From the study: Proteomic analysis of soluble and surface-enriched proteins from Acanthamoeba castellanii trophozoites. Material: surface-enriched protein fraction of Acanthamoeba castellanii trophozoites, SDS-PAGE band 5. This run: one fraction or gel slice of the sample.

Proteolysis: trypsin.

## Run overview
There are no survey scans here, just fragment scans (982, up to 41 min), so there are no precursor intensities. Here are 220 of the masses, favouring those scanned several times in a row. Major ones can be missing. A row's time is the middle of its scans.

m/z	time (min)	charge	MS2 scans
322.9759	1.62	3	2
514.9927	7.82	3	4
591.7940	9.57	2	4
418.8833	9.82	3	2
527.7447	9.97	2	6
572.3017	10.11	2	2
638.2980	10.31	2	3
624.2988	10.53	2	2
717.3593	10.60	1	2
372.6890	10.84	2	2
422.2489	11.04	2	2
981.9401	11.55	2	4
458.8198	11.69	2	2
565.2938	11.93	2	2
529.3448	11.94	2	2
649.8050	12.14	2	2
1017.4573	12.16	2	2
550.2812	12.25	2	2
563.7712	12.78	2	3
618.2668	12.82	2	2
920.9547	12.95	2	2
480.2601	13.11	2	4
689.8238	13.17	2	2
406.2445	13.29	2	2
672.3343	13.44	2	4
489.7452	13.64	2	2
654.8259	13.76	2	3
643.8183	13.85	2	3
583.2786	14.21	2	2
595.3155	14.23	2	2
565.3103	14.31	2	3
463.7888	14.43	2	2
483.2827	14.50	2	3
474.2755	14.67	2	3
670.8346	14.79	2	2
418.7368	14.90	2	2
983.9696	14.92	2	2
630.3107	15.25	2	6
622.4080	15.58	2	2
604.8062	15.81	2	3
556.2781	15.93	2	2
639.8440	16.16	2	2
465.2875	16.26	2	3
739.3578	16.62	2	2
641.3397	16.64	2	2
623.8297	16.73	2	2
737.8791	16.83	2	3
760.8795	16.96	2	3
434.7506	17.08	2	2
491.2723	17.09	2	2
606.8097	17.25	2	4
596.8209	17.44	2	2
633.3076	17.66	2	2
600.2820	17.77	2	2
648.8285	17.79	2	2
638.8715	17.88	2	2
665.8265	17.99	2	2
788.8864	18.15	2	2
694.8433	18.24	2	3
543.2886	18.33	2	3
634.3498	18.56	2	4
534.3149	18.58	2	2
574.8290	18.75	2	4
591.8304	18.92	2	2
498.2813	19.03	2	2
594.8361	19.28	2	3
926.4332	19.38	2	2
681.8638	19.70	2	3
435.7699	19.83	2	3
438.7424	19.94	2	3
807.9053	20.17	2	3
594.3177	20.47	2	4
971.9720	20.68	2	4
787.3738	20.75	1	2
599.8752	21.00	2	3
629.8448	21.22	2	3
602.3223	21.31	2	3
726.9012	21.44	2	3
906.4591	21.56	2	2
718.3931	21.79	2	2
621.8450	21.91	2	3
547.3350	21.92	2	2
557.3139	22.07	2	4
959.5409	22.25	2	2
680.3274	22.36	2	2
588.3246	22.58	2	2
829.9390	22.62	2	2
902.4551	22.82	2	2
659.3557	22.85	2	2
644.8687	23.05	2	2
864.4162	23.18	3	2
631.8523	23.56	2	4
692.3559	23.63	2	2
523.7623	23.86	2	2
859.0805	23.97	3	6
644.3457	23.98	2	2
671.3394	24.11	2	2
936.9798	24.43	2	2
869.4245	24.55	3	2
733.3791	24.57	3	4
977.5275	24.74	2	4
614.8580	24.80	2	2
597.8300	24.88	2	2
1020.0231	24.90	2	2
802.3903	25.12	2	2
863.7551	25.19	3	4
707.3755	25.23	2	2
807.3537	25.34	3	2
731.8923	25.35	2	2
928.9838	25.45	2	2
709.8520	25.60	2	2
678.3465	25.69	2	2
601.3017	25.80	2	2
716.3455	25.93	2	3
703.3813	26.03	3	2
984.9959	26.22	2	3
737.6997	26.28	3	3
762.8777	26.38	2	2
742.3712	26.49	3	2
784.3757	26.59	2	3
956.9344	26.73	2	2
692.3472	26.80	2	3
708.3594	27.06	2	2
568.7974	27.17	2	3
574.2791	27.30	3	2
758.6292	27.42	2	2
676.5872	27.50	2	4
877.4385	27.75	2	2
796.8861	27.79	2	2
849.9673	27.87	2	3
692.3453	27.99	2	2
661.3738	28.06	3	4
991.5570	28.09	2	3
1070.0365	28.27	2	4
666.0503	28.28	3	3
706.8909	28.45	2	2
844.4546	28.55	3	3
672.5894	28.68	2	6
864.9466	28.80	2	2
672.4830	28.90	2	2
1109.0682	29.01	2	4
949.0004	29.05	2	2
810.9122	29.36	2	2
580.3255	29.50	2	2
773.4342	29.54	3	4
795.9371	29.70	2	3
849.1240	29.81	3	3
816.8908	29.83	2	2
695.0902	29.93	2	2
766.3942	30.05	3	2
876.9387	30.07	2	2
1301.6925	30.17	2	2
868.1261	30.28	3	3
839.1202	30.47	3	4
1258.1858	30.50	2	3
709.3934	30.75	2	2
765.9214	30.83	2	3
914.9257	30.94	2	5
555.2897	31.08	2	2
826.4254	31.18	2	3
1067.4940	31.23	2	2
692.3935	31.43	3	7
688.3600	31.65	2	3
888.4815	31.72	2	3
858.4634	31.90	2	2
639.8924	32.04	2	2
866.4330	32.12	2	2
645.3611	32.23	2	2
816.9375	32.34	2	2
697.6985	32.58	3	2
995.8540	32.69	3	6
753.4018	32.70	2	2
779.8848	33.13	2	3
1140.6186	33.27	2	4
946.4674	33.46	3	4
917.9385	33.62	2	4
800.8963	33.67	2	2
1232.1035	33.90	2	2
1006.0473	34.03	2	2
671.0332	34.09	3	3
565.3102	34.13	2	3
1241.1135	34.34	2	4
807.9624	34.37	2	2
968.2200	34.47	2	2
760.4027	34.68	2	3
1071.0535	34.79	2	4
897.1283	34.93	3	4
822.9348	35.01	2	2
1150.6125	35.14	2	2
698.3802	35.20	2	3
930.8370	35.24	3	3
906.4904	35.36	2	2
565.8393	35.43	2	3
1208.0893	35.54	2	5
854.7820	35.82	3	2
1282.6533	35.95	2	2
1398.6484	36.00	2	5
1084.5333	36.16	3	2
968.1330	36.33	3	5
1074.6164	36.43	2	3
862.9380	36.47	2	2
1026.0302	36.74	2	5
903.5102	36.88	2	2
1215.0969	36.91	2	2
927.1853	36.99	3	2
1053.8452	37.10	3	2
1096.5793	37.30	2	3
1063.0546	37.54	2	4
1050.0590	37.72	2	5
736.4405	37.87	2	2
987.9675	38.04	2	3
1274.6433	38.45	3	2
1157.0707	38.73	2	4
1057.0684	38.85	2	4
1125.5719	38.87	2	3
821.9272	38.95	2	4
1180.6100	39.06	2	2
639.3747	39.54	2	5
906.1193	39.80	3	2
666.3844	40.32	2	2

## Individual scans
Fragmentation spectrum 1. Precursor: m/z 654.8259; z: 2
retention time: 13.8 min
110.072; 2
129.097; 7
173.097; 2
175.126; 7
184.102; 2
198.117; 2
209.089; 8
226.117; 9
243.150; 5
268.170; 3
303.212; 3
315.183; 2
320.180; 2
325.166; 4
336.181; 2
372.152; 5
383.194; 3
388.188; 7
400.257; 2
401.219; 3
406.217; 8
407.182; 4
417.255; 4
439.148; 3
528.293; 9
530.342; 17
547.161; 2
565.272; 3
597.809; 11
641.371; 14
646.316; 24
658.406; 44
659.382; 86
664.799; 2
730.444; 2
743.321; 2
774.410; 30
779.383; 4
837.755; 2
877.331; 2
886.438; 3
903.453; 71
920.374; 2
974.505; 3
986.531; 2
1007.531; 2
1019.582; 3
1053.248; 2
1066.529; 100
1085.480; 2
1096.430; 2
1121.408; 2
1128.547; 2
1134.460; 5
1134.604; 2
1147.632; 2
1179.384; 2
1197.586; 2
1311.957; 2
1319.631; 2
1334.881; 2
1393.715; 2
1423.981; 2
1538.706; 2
Candidates:
* NKYEDEINKR (prob. 99%)
Peaks accounted for: 303.212 y2+; 417.255 y3+; 530.342 y4+; 659.382 y5+; 774.410 y6+; 903.453 y7+; 1066.529 y8+; 597.809 y9++; 641.371 y5-H2O+; 886.438 y7-NH3+; 226.117 b2-NH3+; 646.316 p-NH3++

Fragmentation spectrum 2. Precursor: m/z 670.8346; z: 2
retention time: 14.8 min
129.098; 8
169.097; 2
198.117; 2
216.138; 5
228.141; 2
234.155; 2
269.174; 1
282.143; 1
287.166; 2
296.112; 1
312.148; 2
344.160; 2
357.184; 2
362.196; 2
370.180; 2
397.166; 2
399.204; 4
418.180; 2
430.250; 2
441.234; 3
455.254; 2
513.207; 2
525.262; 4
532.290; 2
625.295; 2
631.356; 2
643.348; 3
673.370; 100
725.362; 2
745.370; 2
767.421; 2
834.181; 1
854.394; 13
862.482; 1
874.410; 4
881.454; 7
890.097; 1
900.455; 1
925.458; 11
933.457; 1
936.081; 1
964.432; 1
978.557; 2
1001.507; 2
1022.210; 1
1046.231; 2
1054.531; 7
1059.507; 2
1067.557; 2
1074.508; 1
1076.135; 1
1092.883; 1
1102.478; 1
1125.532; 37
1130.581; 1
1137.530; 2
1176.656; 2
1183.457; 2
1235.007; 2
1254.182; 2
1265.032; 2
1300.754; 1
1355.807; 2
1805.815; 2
Candidates:
* SKAEAESLYQSK (prob. 85%)
Peaks accounted for: 362.196 y3+; 525.262 y4+; 725.362 y6+; 925.458 y8+; 1125.532 y10+; 216.138 b2+; 287.166 b3+

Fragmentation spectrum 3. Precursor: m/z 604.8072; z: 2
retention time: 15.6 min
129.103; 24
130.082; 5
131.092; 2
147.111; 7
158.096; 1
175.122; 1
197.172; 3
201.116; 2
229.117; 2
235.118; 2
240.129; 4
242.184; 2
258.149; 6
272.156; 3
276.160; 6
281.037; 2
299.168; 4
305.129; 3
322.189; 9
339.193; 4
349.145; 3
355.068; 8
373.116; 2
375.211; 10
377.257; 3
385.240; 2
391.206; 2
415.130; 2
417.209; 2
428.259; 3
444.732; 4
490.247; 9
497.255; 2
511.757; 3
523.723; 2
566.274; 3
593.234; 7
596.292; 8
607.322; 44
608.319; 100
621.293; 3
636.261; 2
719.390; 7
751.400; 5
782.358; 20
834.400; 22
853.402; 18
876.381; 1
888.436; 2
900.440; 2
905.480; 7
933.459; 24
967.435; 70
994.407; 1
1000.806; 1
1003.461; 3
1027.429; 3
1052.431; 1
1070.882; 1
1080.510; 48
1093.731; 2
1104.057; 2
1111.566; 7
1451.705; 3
Candidates:
* KLNAYEDVEK (prob. 99%)
Peaks accounted for: 147.111 y1+; 276.160 y2+; 490.247 y4+; 782.358 y6+; 853.402 y7+; 967.435 y8+; 1080.510 y9+; 242.184 b2+; 834.400 b7+; 933.459 b8+; 129.103 y1-H2O+; 258.149 y2-H2O+; 596.292 p-NH3++; 229.117 int. VE; 299.168 int. LNA

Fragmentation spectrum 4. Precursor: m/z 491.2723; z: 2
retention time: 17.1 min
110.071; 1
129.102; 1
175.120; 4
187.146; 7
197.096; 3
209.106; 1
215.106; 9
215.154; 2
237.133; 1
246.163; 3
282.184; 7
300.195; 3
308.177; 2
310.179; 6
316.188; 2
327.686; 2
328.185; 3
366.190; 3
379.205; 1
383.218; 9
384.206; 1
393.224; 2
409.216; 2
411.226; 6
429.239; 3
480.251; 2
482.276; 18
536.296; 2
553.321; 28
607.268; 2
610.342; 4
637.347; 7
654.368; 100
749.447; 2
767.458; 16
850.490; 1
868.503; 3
Candidates:
* [+42.0106]-ATITAVHAR (prob. 99%)
Peaks accounted for: 175.120 y1+; 383.218 y3+; 482.276 y4+; 553.321 y5+; 654.368 y6+; 327.686 y6++; 767.458 y7+; 868.503 y8+; 215.106 b2+; 328.185 b3+; 429.239 b4+; 366.190 y3-NH3+; 536.296 y5-NH3+; 637.347 y6-NH3+; 749.447 y7-H2O+; 850.490 y8-H2O+; 310.179 b3-H2O+; 411.226 b4-H2O+; 300.195 a3+; 209.106 int. HA; 237.133 int. VH; 316.188 int. TIT; 110.071 immonium H

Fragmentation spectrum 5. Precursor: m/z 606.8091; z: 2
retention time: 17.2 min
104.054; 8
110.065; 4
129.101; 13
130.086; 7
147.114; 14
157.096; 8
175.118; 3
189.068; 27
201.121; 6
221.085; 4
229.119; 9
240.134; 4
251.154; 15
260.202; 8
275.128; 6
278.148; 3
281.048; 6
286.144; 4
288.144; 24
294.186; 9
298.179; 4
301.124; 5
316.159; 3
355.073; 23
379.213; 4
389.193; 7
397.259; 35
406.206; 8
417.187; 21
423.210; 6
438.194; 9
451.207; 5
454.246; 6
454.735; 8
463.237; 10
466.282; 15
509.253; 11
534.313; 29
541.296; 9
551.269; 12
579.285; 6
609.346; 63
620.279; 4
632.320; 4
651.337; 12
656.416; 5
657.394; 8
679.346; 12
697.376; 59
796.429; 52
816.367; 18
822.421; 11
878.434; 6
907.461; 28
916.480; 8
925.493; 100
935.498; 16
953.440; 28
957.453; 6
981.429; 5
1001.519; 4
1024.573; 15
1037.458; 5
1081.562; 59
Candidates:
* MGVEVYHHLK (prob. 99%)
Peaks accounted for: 147.114 y1+; 260.202 y2+; 397.259 y3+; 534.313 y4+; 697.376 y5+; 925.493 y7+; 1024.573 y8+; 1081.562 y9+; 541.296 y9++; 189.068 b2+; 288.144 b3+; 417.187 b4+; 816.367 b7+; 953.440 b8+; 129.101 y1-H2O+; 130.086 y1-NH3+; 907.461 y7-H2O+; 454.246 y7-H2O++; 454.735 y7-NH3++; 157.096 int. GV; 229.119 int. VE; 251.154 int. HL; 275.128 int. HH; 286.144 int. GVE; 104.054 immonium M

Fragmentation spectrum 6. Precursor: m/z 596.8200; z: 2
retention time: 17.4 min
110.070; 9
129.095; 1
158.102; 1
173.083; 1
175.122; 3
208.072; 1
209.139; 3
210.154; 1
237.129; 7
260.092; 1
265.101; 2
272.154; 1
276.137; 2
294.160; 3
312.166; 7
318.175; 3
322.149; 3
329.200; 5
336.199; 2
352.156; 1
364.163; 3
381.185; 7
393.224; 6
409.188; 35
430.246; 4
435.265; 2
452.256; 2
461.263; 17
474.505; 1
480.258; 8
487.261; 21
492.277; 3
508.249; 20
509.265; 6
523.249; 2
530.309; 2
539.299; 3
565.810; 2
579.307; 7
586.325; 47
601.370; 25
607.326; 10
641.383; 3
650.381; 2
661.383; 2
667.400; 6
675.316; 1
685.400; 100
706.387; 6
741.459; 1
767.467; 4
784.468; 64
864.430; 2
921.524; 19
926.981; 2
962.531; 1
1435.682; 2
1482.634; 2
Candidates:
* DGVHVVVGTPGR (prob. 99%)
Peaks accounted for: 175.122 y1+; 430.246 y4+; 487.261 y5+; 586.325 y6+; 685.400 y7+; 784.468 y8+; 921.524 y9+; 461.263 y9++; 409.188 b4+; 508.249 b5+; 607.326 b6+; 706.387 b7+; 312.166 y3-NH3+; 667.400 y7-H2O+; 452.256 y9-H2O++; 530.309 y11-H2O++; 480.258 a5+; 393.224 int. GVHV; 110.070 immonium H

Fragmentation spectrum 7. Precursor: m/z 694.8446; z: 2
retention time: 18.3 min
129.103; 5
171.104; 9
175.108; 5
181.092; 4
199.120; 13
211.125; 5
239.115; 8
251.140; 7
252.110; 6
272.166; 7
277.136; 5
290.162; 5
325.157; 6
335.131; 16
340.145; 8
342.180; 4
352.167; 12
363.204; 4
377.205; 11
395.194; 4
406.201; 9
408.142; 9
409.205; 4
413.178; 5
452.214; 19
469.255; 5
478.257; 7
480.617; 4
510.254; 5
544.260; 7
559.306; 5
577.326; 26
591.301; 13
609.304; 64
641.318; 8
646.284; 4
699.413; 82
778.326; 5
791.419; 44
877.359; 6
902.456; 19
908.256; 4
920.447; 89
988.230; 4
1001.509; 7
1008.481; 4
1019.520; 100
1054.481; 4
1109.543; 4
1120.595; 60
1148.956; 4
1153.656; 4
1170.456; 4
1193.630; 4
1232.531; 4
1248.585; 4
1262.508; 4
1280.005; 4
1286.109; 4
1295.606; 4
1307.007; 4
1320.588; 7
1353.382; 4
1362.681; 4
Candidates:
* GNPTVEVDVTTEK (prob. 99%)
Peaks accounted for: 377.205 y3+; 478.257 y4+; 577.326 y5+; 791.419 y7+; 920.447 y8+; 1019.520 y9+; 1120.595 y10+; 129.103 y1-H2O+; 559.306 y5-H2O+; 902.456 y8-H2O+; 1001.509 y9-H2O+; 352.167 b4-H2O+; 452.214 b5-NH3+; 641.318 int. PTVEVD

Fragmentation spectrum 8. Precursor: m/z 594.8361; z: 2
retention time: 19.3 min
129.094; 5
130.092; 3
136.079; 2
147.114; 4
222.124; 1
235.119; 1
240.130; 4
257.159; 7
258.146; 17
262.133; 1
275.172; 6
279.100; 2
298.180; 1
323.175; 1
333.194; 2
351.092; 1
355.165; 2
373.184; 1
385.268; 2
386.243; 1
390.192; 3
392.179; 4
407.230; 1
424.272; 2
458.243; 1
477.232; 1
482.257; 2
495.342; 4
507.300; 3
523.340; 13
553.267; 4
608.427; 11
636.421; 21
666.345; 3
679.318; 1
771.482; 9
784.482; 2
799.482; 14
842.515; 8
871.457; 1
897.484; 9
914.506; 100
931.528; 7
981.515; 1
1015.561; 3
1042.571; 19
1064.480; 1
Candidates:
* RGPLVIYDQK (prob. 99%)
Peaks accounted for: 147.114 y1+; 275.172 y2+; 390.192 y3+; 553.267 y4+; 666.345 y5+; 424.272 b4+; 523.340 b5+; 636.421 b6+; 799.482 b7+; 914.506 b8+; 1042.571 b9+; 258.146 y2-NH3+; 1015.561 y9-NH3+; 897.484 b8-NH3+; 495.342 a5+; 608.427 a6+; 279.100 int. YD; 392.179 int. IYD

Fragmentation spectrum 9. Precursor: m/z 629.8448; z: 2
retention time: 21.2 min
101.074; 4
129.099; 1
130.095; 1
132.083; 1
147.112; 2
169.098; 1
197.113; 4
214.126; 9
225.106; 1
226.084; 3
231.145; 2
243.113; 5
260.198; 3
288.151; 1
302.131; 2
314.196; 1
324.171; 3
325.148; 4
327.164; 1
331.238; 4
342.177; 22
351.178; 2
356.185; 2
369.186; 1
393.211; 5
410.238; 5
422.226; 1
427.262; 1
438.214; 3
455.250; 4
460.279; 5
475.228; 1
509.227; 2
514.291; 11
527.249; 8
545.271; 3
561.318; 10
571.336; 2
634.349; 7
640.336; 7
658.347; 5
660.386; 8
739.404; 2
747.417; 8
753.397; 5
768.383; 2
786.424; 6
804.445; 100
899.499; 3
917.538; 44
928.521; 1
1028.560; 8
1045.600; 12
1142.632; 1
Candidates:
* VNQIGSVTEAIK (prob. 99%)
Peaks accounted for: 147.112 y1+; 260.198 y2+; 331.238 y3+; 460.279 y4+; 561.318 y5+; 660.386 y6+; 747.417 y7+; 804.445 y8+; 917.538 y9+; 1045.600 y10+; 342.177 b3+; 786.424 y8-H2O+; 1028.560 y10-NH3+; 514.291 y10-H2O++; 324.171 b3-H2O+; 325.148 b3-NH3+

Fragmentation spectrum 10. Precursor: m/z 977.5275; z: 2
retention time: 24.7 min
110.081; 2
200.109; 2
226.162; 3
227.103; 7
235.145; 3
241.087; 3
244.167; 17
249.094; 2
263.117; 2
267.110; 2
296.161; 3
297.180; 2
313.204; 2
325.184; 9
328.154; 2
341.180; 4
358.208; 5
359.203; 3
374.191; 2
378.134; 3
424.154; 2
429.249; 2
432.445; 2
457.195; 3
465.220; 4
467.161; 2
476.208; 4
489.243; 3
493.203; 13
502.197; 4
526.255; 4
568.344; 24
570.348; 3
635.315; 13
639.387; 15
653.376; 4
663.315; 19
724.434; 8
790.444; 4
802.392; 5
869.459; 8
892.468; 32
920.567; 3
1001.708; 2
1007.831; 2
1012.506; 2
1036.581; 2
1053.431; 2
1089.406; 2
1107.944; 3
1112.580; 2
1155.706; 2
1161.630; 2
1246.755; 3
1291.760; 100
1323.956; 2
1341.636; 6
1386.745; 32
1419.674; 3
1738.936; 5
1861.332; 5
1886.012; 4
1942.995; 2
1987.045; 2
Candidates:
* VAPEEHPVLLTEAPLNPK (prob. 90%)
Peaks accounted for: 244.167 y2+; 358.208 y3+; 568.344 y5+; 639.387 y6+; 869.459 y8+; 1291.760 y12+; 892.468 y16++; 526.255 b5+; 663.315 b6+; 1386.745 b13+; 341.180 y3-NH3+; 635.315 a6+; 227.103 int. PE; 267.110 int. EH; 493.203 int. PEEH

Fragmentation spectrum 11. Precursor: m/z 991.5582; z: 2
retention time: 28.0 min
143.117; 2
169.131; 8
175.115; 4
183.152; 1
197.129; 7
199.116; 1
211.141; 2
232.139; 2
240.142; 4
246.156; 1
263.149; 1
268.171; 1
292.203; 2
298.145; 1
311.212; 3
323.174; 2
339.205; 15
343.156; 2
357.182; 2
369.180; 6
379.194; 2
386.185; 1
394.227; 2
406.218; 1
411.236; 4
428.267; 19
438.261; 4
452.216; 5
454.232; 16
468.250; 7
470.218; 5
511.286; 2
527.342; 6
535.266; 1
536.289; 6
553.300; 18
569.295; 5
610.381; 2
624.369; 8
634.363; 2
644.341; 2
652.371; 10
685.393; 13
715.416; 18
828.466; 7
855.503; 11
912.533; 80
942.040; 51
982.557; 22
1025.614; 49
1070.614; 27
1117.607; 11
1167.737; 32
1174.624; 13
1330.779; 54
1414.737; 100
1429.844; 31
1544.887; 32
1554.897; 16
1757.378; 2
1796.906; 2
Candidates:
* LPLQDVYKIGGIGTVPVGR (prob. 90%)
Peaks accounted for: 232.139 y2+; 428.267 y4+; 685.393 y7+; 855.503 y9+; 912.533 y10+; 1025.614 y11+; 211.141 b2+; 1070.614 b9+; 1554.897 b15+; 411.236 y4-NH3+; 183.152 a2+; 982.557 p-H2O++; 454.232 int. PLQD; 553.300 int. PLQDV

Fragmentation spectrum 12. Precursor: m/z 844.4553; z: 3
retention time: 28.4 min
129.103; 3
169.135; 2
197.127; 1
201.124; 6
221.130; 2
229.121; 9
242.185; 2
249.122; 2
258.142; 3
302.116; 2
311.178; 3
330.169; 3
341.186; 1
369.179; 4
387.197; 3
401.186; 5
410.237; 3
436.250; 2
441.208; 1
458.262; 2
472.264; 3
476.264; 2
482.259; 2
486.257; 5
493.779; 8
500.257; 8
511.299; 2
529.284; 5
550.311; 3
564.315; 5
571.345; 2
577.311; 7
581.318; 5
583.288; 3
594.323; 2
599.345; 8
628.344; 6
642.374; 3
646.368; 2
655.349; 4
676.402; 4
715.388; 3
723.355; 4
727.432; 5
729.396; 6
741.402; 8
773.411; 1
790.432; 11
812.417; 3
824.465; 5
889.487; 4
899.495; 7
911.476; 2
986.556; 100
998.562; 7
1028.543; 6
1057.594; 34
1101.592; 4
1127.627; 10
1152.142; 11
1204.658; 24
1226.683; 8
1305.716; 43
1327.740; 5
Candidates:
* VETGVLKPGM[+15.9949]VVTFAPVNVTTEVK (prob. 80%)
* VETGVLKP[+15.9949]GMVVTFAPVNVTTEVK (prob. 20%)
Peaks accounted for (top candidate): 476.264 y4+; 577.311 y5+; 790.432 y7+; 889.487 y8+; 986.556 y9+; 493.779 y9++; 1057.594 y10+; 1204.658 y11+; 1305.716 y12+; 1101.592 y21++; 1152.142 y22++; 229.121 b2+; 330.169 b3+; 486.257 b5+; 599.345 b6+; 727.432 b7+; 1028.543 b10+; 1127.627 b11+; 564.315 b11++; 1226.683 b12+; 1327.740 b13+; 773.411 b15++; 129.103 y1-H2O+; 458.262 y4-H2O+; 436.250 y8-H2O++; 594.323 y11-NH3++; 369.179 b4-H2O+; 581.318 b6-H2O+; 729.396 b14-NH3++; 201.124 a2+; 571.345 a6+; 169.135 int. PV-CO; 197.127 int. PV; 221.130 int. TF-CO; 242.185 int. LK; 249.122 int. TF; 302.116 int. PGM[+15.9949]; 401.186 int. PGM[+15.9949]V; 500.257 int. PGM[+15.9949]VV

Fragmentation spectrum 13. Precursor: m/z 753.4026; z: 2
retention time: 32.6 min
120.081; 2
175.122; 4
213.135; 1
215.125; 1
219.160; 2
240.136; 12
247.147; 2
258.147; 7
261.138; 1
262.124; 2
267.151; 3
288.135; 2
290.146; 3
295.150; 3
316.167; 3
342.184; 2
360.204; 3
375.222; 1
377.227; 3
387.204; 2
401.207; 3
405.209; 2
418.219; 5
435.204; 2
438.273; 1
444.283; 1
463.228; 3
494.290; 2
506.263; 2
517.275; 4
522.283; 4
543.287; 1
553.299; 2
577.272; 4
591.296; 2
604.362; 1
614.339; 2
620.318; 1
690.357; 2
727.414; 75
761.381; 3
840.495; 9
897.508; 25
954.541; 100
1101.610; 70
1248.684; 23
Candidates:
* ASVFFGGLPIVQDR (prob. 99%)
Peaks accounted for: 175.122 y1+; 290.146 y2+; 517.275 y4+; 727.414 y6+; 840.495 y7+; 897.508 y8+; 954.541 y9+; 1101.610 y10+; 1248.684 y11+; 258.147 b3+; 405.209 b4+; 240.136 b3-H2O+; 387.204 b4-H2O+; 591.296 b6-H2O+; 247.147 int. VF; 438.273 int. PIVQ; 553.299 int. PIVQD; 120.081 immonium F

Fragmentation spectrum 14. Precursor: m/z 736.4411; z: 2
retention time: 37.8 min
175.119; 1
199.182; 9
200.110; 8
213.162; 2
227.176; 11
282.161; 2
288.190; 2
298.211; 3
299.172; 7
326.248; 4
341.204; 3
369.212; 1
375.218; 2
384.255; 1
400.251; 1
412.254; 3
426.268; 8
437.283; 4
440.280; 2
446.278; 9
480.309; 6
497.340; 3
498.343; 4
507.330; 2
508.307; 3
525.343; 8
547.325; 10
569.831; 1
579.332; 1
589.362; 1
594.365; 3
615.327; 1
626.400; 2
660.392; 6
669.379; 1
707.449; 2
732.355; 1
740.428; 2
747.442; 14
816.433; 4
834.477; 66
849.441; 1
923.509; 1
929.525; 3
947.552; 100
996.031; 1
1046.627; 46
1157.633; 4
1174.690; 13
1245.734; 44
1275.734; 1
Candidates:
* LIAQVISSLTASLR (prob. 99%)
Peaks accounted for: 175.119 y1+; 446.278 y4+; 547.325 y5+; 660.392 y6+; 747.442 y7+; 834.477 y8+; 947.552 y9+; 1046.627 y10+; 1174.690 y11+; 1245.734 y12+; 227.176 b2+; 298.211 b3+; 426.268 b4+; 525.343 b5+; 929.525 y9-H2O+; 1157.633 y11-NH3+; 579.332 y11-NH3++; 507.330 b5-H2O+; 508.307 b5-NH3+; 707.449 b7-H2O+; 199.182 a2+; 213.162 int. VI; 299.172 int. AQV

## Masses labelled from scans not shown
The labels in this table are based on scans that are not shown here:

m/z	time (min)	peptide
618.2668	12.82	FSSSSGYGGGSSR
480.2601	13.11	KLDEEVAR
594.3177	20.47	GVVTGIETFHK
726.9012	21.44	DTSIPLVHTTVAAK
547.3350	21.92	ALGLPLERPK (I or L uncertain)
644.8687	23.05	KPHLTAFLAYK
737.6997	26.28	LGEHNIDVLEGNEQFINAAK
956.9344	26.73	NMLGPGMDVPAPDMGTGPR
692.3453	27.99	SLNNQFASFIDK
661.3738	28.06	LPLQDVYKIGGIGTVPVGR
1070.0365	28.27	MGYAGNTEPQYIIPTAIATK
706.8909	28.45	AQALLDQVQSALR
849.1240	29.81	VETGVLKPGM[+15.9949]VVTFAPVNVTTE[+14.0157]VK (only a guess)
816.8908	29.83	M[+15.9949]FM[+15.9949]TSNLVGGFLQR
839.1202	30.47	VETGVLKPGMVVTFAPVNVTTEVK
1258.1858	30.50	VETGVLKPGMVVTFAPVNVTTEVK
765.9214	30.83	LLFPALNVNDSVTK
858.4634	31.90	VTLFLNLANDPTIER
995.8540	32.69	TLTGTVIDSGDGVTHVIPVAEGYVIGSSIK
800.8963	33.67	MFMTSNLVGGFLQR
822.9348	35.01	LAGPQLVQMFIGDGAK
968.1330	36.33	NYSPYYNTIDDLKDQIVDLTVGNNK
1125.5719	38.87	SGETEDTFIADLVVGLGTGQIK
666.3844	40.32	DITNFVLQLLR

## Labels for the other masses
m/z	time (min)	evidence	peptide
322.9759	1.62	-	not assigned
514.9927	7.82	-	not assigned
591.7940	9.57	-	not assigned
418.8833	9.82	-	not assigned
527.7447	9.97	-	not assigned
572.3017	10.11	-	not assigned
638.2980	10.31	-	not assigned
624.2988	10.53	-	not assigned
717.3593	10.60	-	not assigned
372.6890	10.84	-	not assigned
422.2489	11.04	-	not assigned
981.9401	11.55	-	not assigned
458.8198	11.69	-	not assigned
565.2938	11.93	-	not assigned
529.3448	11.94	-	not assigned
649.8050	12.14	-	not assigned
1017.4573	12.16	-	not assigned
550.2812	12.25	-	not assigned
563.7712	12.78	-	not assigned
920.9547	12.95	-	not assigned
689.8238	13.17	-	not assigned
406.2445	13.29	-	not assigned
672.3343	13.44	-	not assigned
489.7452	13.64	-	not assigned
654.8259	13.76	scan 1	NKYEDEINKR
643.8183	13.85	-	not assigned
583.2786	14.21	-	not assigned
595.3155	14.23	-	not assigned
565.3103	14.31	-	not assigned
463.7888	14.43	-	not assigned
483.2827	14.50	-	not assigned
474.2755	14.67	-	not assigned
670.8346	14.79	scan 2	SKAEAESLYQSK
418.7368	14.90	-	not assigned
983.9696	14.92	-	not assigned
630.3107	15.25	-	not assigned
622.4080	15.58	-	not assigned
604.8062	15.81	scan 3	KLNAYEDVEK
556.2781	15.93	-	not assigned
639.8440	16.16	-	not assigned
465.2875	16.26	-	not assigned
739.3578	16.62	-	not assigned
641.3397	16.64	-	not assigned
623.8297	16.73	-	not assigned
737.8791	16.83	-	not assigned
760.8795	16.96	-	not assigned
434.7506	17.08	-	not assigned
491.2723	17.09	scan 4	[+42.0106]-ATITAVHAR
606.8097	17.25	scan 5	MGVEVYHHLK
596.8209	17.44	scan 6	DGVHVVVGTPGR
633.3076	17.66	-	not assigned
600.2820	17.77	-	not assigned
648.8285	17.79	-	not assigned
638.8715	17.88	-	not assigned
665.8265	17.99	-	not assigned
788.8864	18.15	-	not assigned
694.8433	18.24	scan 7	GNPTVEVDVTTEK
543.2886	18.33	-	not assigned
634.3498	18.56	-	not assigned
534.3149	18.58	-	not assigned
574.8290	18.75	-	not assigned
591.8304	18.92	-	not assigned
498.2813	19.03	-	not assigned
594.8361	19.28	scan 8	RGPLVIYDQK
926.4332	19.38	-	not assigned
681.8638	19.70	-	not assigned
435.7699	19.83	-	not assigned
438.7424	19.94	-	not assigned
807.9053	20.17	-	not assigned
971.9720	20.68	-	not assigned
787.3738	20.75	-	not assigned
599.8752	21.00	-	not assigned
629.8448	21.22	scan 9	VNQIGSVTEAIK
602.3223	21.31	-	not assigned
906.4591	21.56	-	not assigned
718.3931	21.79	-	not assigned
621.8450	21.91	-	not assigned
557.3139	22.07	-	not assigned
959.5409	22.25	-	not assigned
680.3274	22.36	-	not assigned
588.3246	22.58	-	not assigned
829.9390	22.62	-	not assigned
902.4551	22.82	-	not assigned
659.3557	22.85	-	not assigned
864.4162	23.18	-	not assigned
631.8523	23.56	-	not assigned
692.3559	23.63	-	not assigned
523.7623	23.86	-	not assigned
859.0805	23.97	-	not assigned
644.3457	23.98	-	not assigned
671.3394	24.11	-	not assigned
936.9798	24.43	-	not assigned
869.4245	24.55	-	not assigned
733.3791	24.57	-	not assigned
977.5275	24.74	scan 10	VAPEEHPVLLTEAPLNPK
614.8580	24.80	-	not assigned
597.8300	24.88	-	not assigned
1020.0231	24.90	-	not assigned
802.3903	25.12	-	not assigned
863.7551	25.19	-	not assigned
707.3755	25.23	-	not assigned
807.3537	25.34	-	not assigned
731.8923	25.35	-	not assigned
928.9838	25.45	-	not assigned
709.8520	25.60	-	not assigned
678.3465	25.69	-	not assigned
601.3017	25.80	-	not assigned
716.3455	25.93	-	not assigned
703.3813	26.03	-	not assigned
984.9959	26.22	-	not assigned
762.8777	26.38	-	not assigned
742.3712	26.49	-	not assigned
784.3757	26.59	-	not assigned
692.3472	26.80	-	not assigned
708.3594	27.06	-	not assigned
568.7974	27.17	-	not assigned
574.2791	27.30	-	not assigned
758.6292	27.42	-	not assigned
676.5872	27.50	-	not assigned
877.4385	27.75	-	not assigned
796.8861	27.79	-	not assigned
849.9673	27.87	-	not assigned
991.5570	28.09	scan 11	LPLQDVYKIGGIGTVPVGR
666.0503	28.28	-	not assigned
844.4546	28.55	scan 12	VETGVLKPGM[+15.9949]VVTFAPVNVTTEVK (site uncertain)
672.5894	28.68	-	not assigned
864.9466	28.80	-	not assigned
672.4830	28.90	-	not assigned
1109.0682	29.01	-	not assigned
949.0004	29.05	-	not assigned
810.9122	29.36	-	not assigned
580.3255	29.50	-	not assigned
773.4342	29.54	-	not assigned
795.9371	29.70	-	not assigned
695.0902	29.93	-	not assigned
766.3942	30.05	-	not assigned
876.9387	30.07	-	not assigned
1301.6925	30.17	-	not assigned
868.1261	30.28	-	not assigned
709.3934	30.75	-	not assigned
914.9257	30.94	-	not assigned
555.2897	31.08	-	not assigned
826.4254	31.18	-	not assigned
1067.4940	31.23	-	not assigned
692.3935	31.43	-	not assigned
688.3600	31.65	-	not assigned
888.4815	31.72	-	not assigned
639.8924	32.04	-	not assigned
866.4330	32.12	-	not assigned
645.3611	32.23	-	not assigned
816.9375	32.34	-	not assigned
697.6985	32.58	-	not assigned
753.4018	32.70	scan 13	ASVFFGGLPIVQDR
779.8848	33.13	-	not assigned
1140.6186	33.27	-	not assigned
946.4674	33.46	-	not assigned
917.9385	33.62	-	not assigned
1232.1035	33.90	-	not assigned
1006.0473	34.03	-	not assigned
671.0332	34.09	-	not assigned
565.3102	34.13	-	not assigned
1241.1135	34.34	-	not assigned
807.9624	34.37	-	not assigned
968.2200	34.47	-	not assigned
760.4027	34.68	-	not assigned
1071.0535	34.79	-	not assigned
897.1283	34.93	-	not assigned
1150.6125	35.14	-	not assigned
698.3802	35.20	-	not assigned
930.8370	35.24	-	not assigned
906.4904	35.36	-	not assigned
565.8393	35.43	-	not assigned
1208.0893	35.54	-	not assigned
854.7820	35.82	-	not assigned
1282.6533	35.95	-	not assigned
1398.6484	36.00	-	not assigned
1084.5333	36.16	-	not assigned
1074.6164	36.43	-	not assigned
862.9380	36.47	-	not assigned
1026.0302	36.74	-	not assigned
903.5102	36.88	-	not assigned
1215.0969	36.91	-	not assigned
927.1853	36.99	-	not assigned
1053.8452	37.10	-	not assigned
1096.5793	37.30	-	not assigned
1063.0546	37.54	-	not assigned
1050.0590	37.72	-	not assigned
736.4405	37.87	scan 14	LIAQVISSLTASLR
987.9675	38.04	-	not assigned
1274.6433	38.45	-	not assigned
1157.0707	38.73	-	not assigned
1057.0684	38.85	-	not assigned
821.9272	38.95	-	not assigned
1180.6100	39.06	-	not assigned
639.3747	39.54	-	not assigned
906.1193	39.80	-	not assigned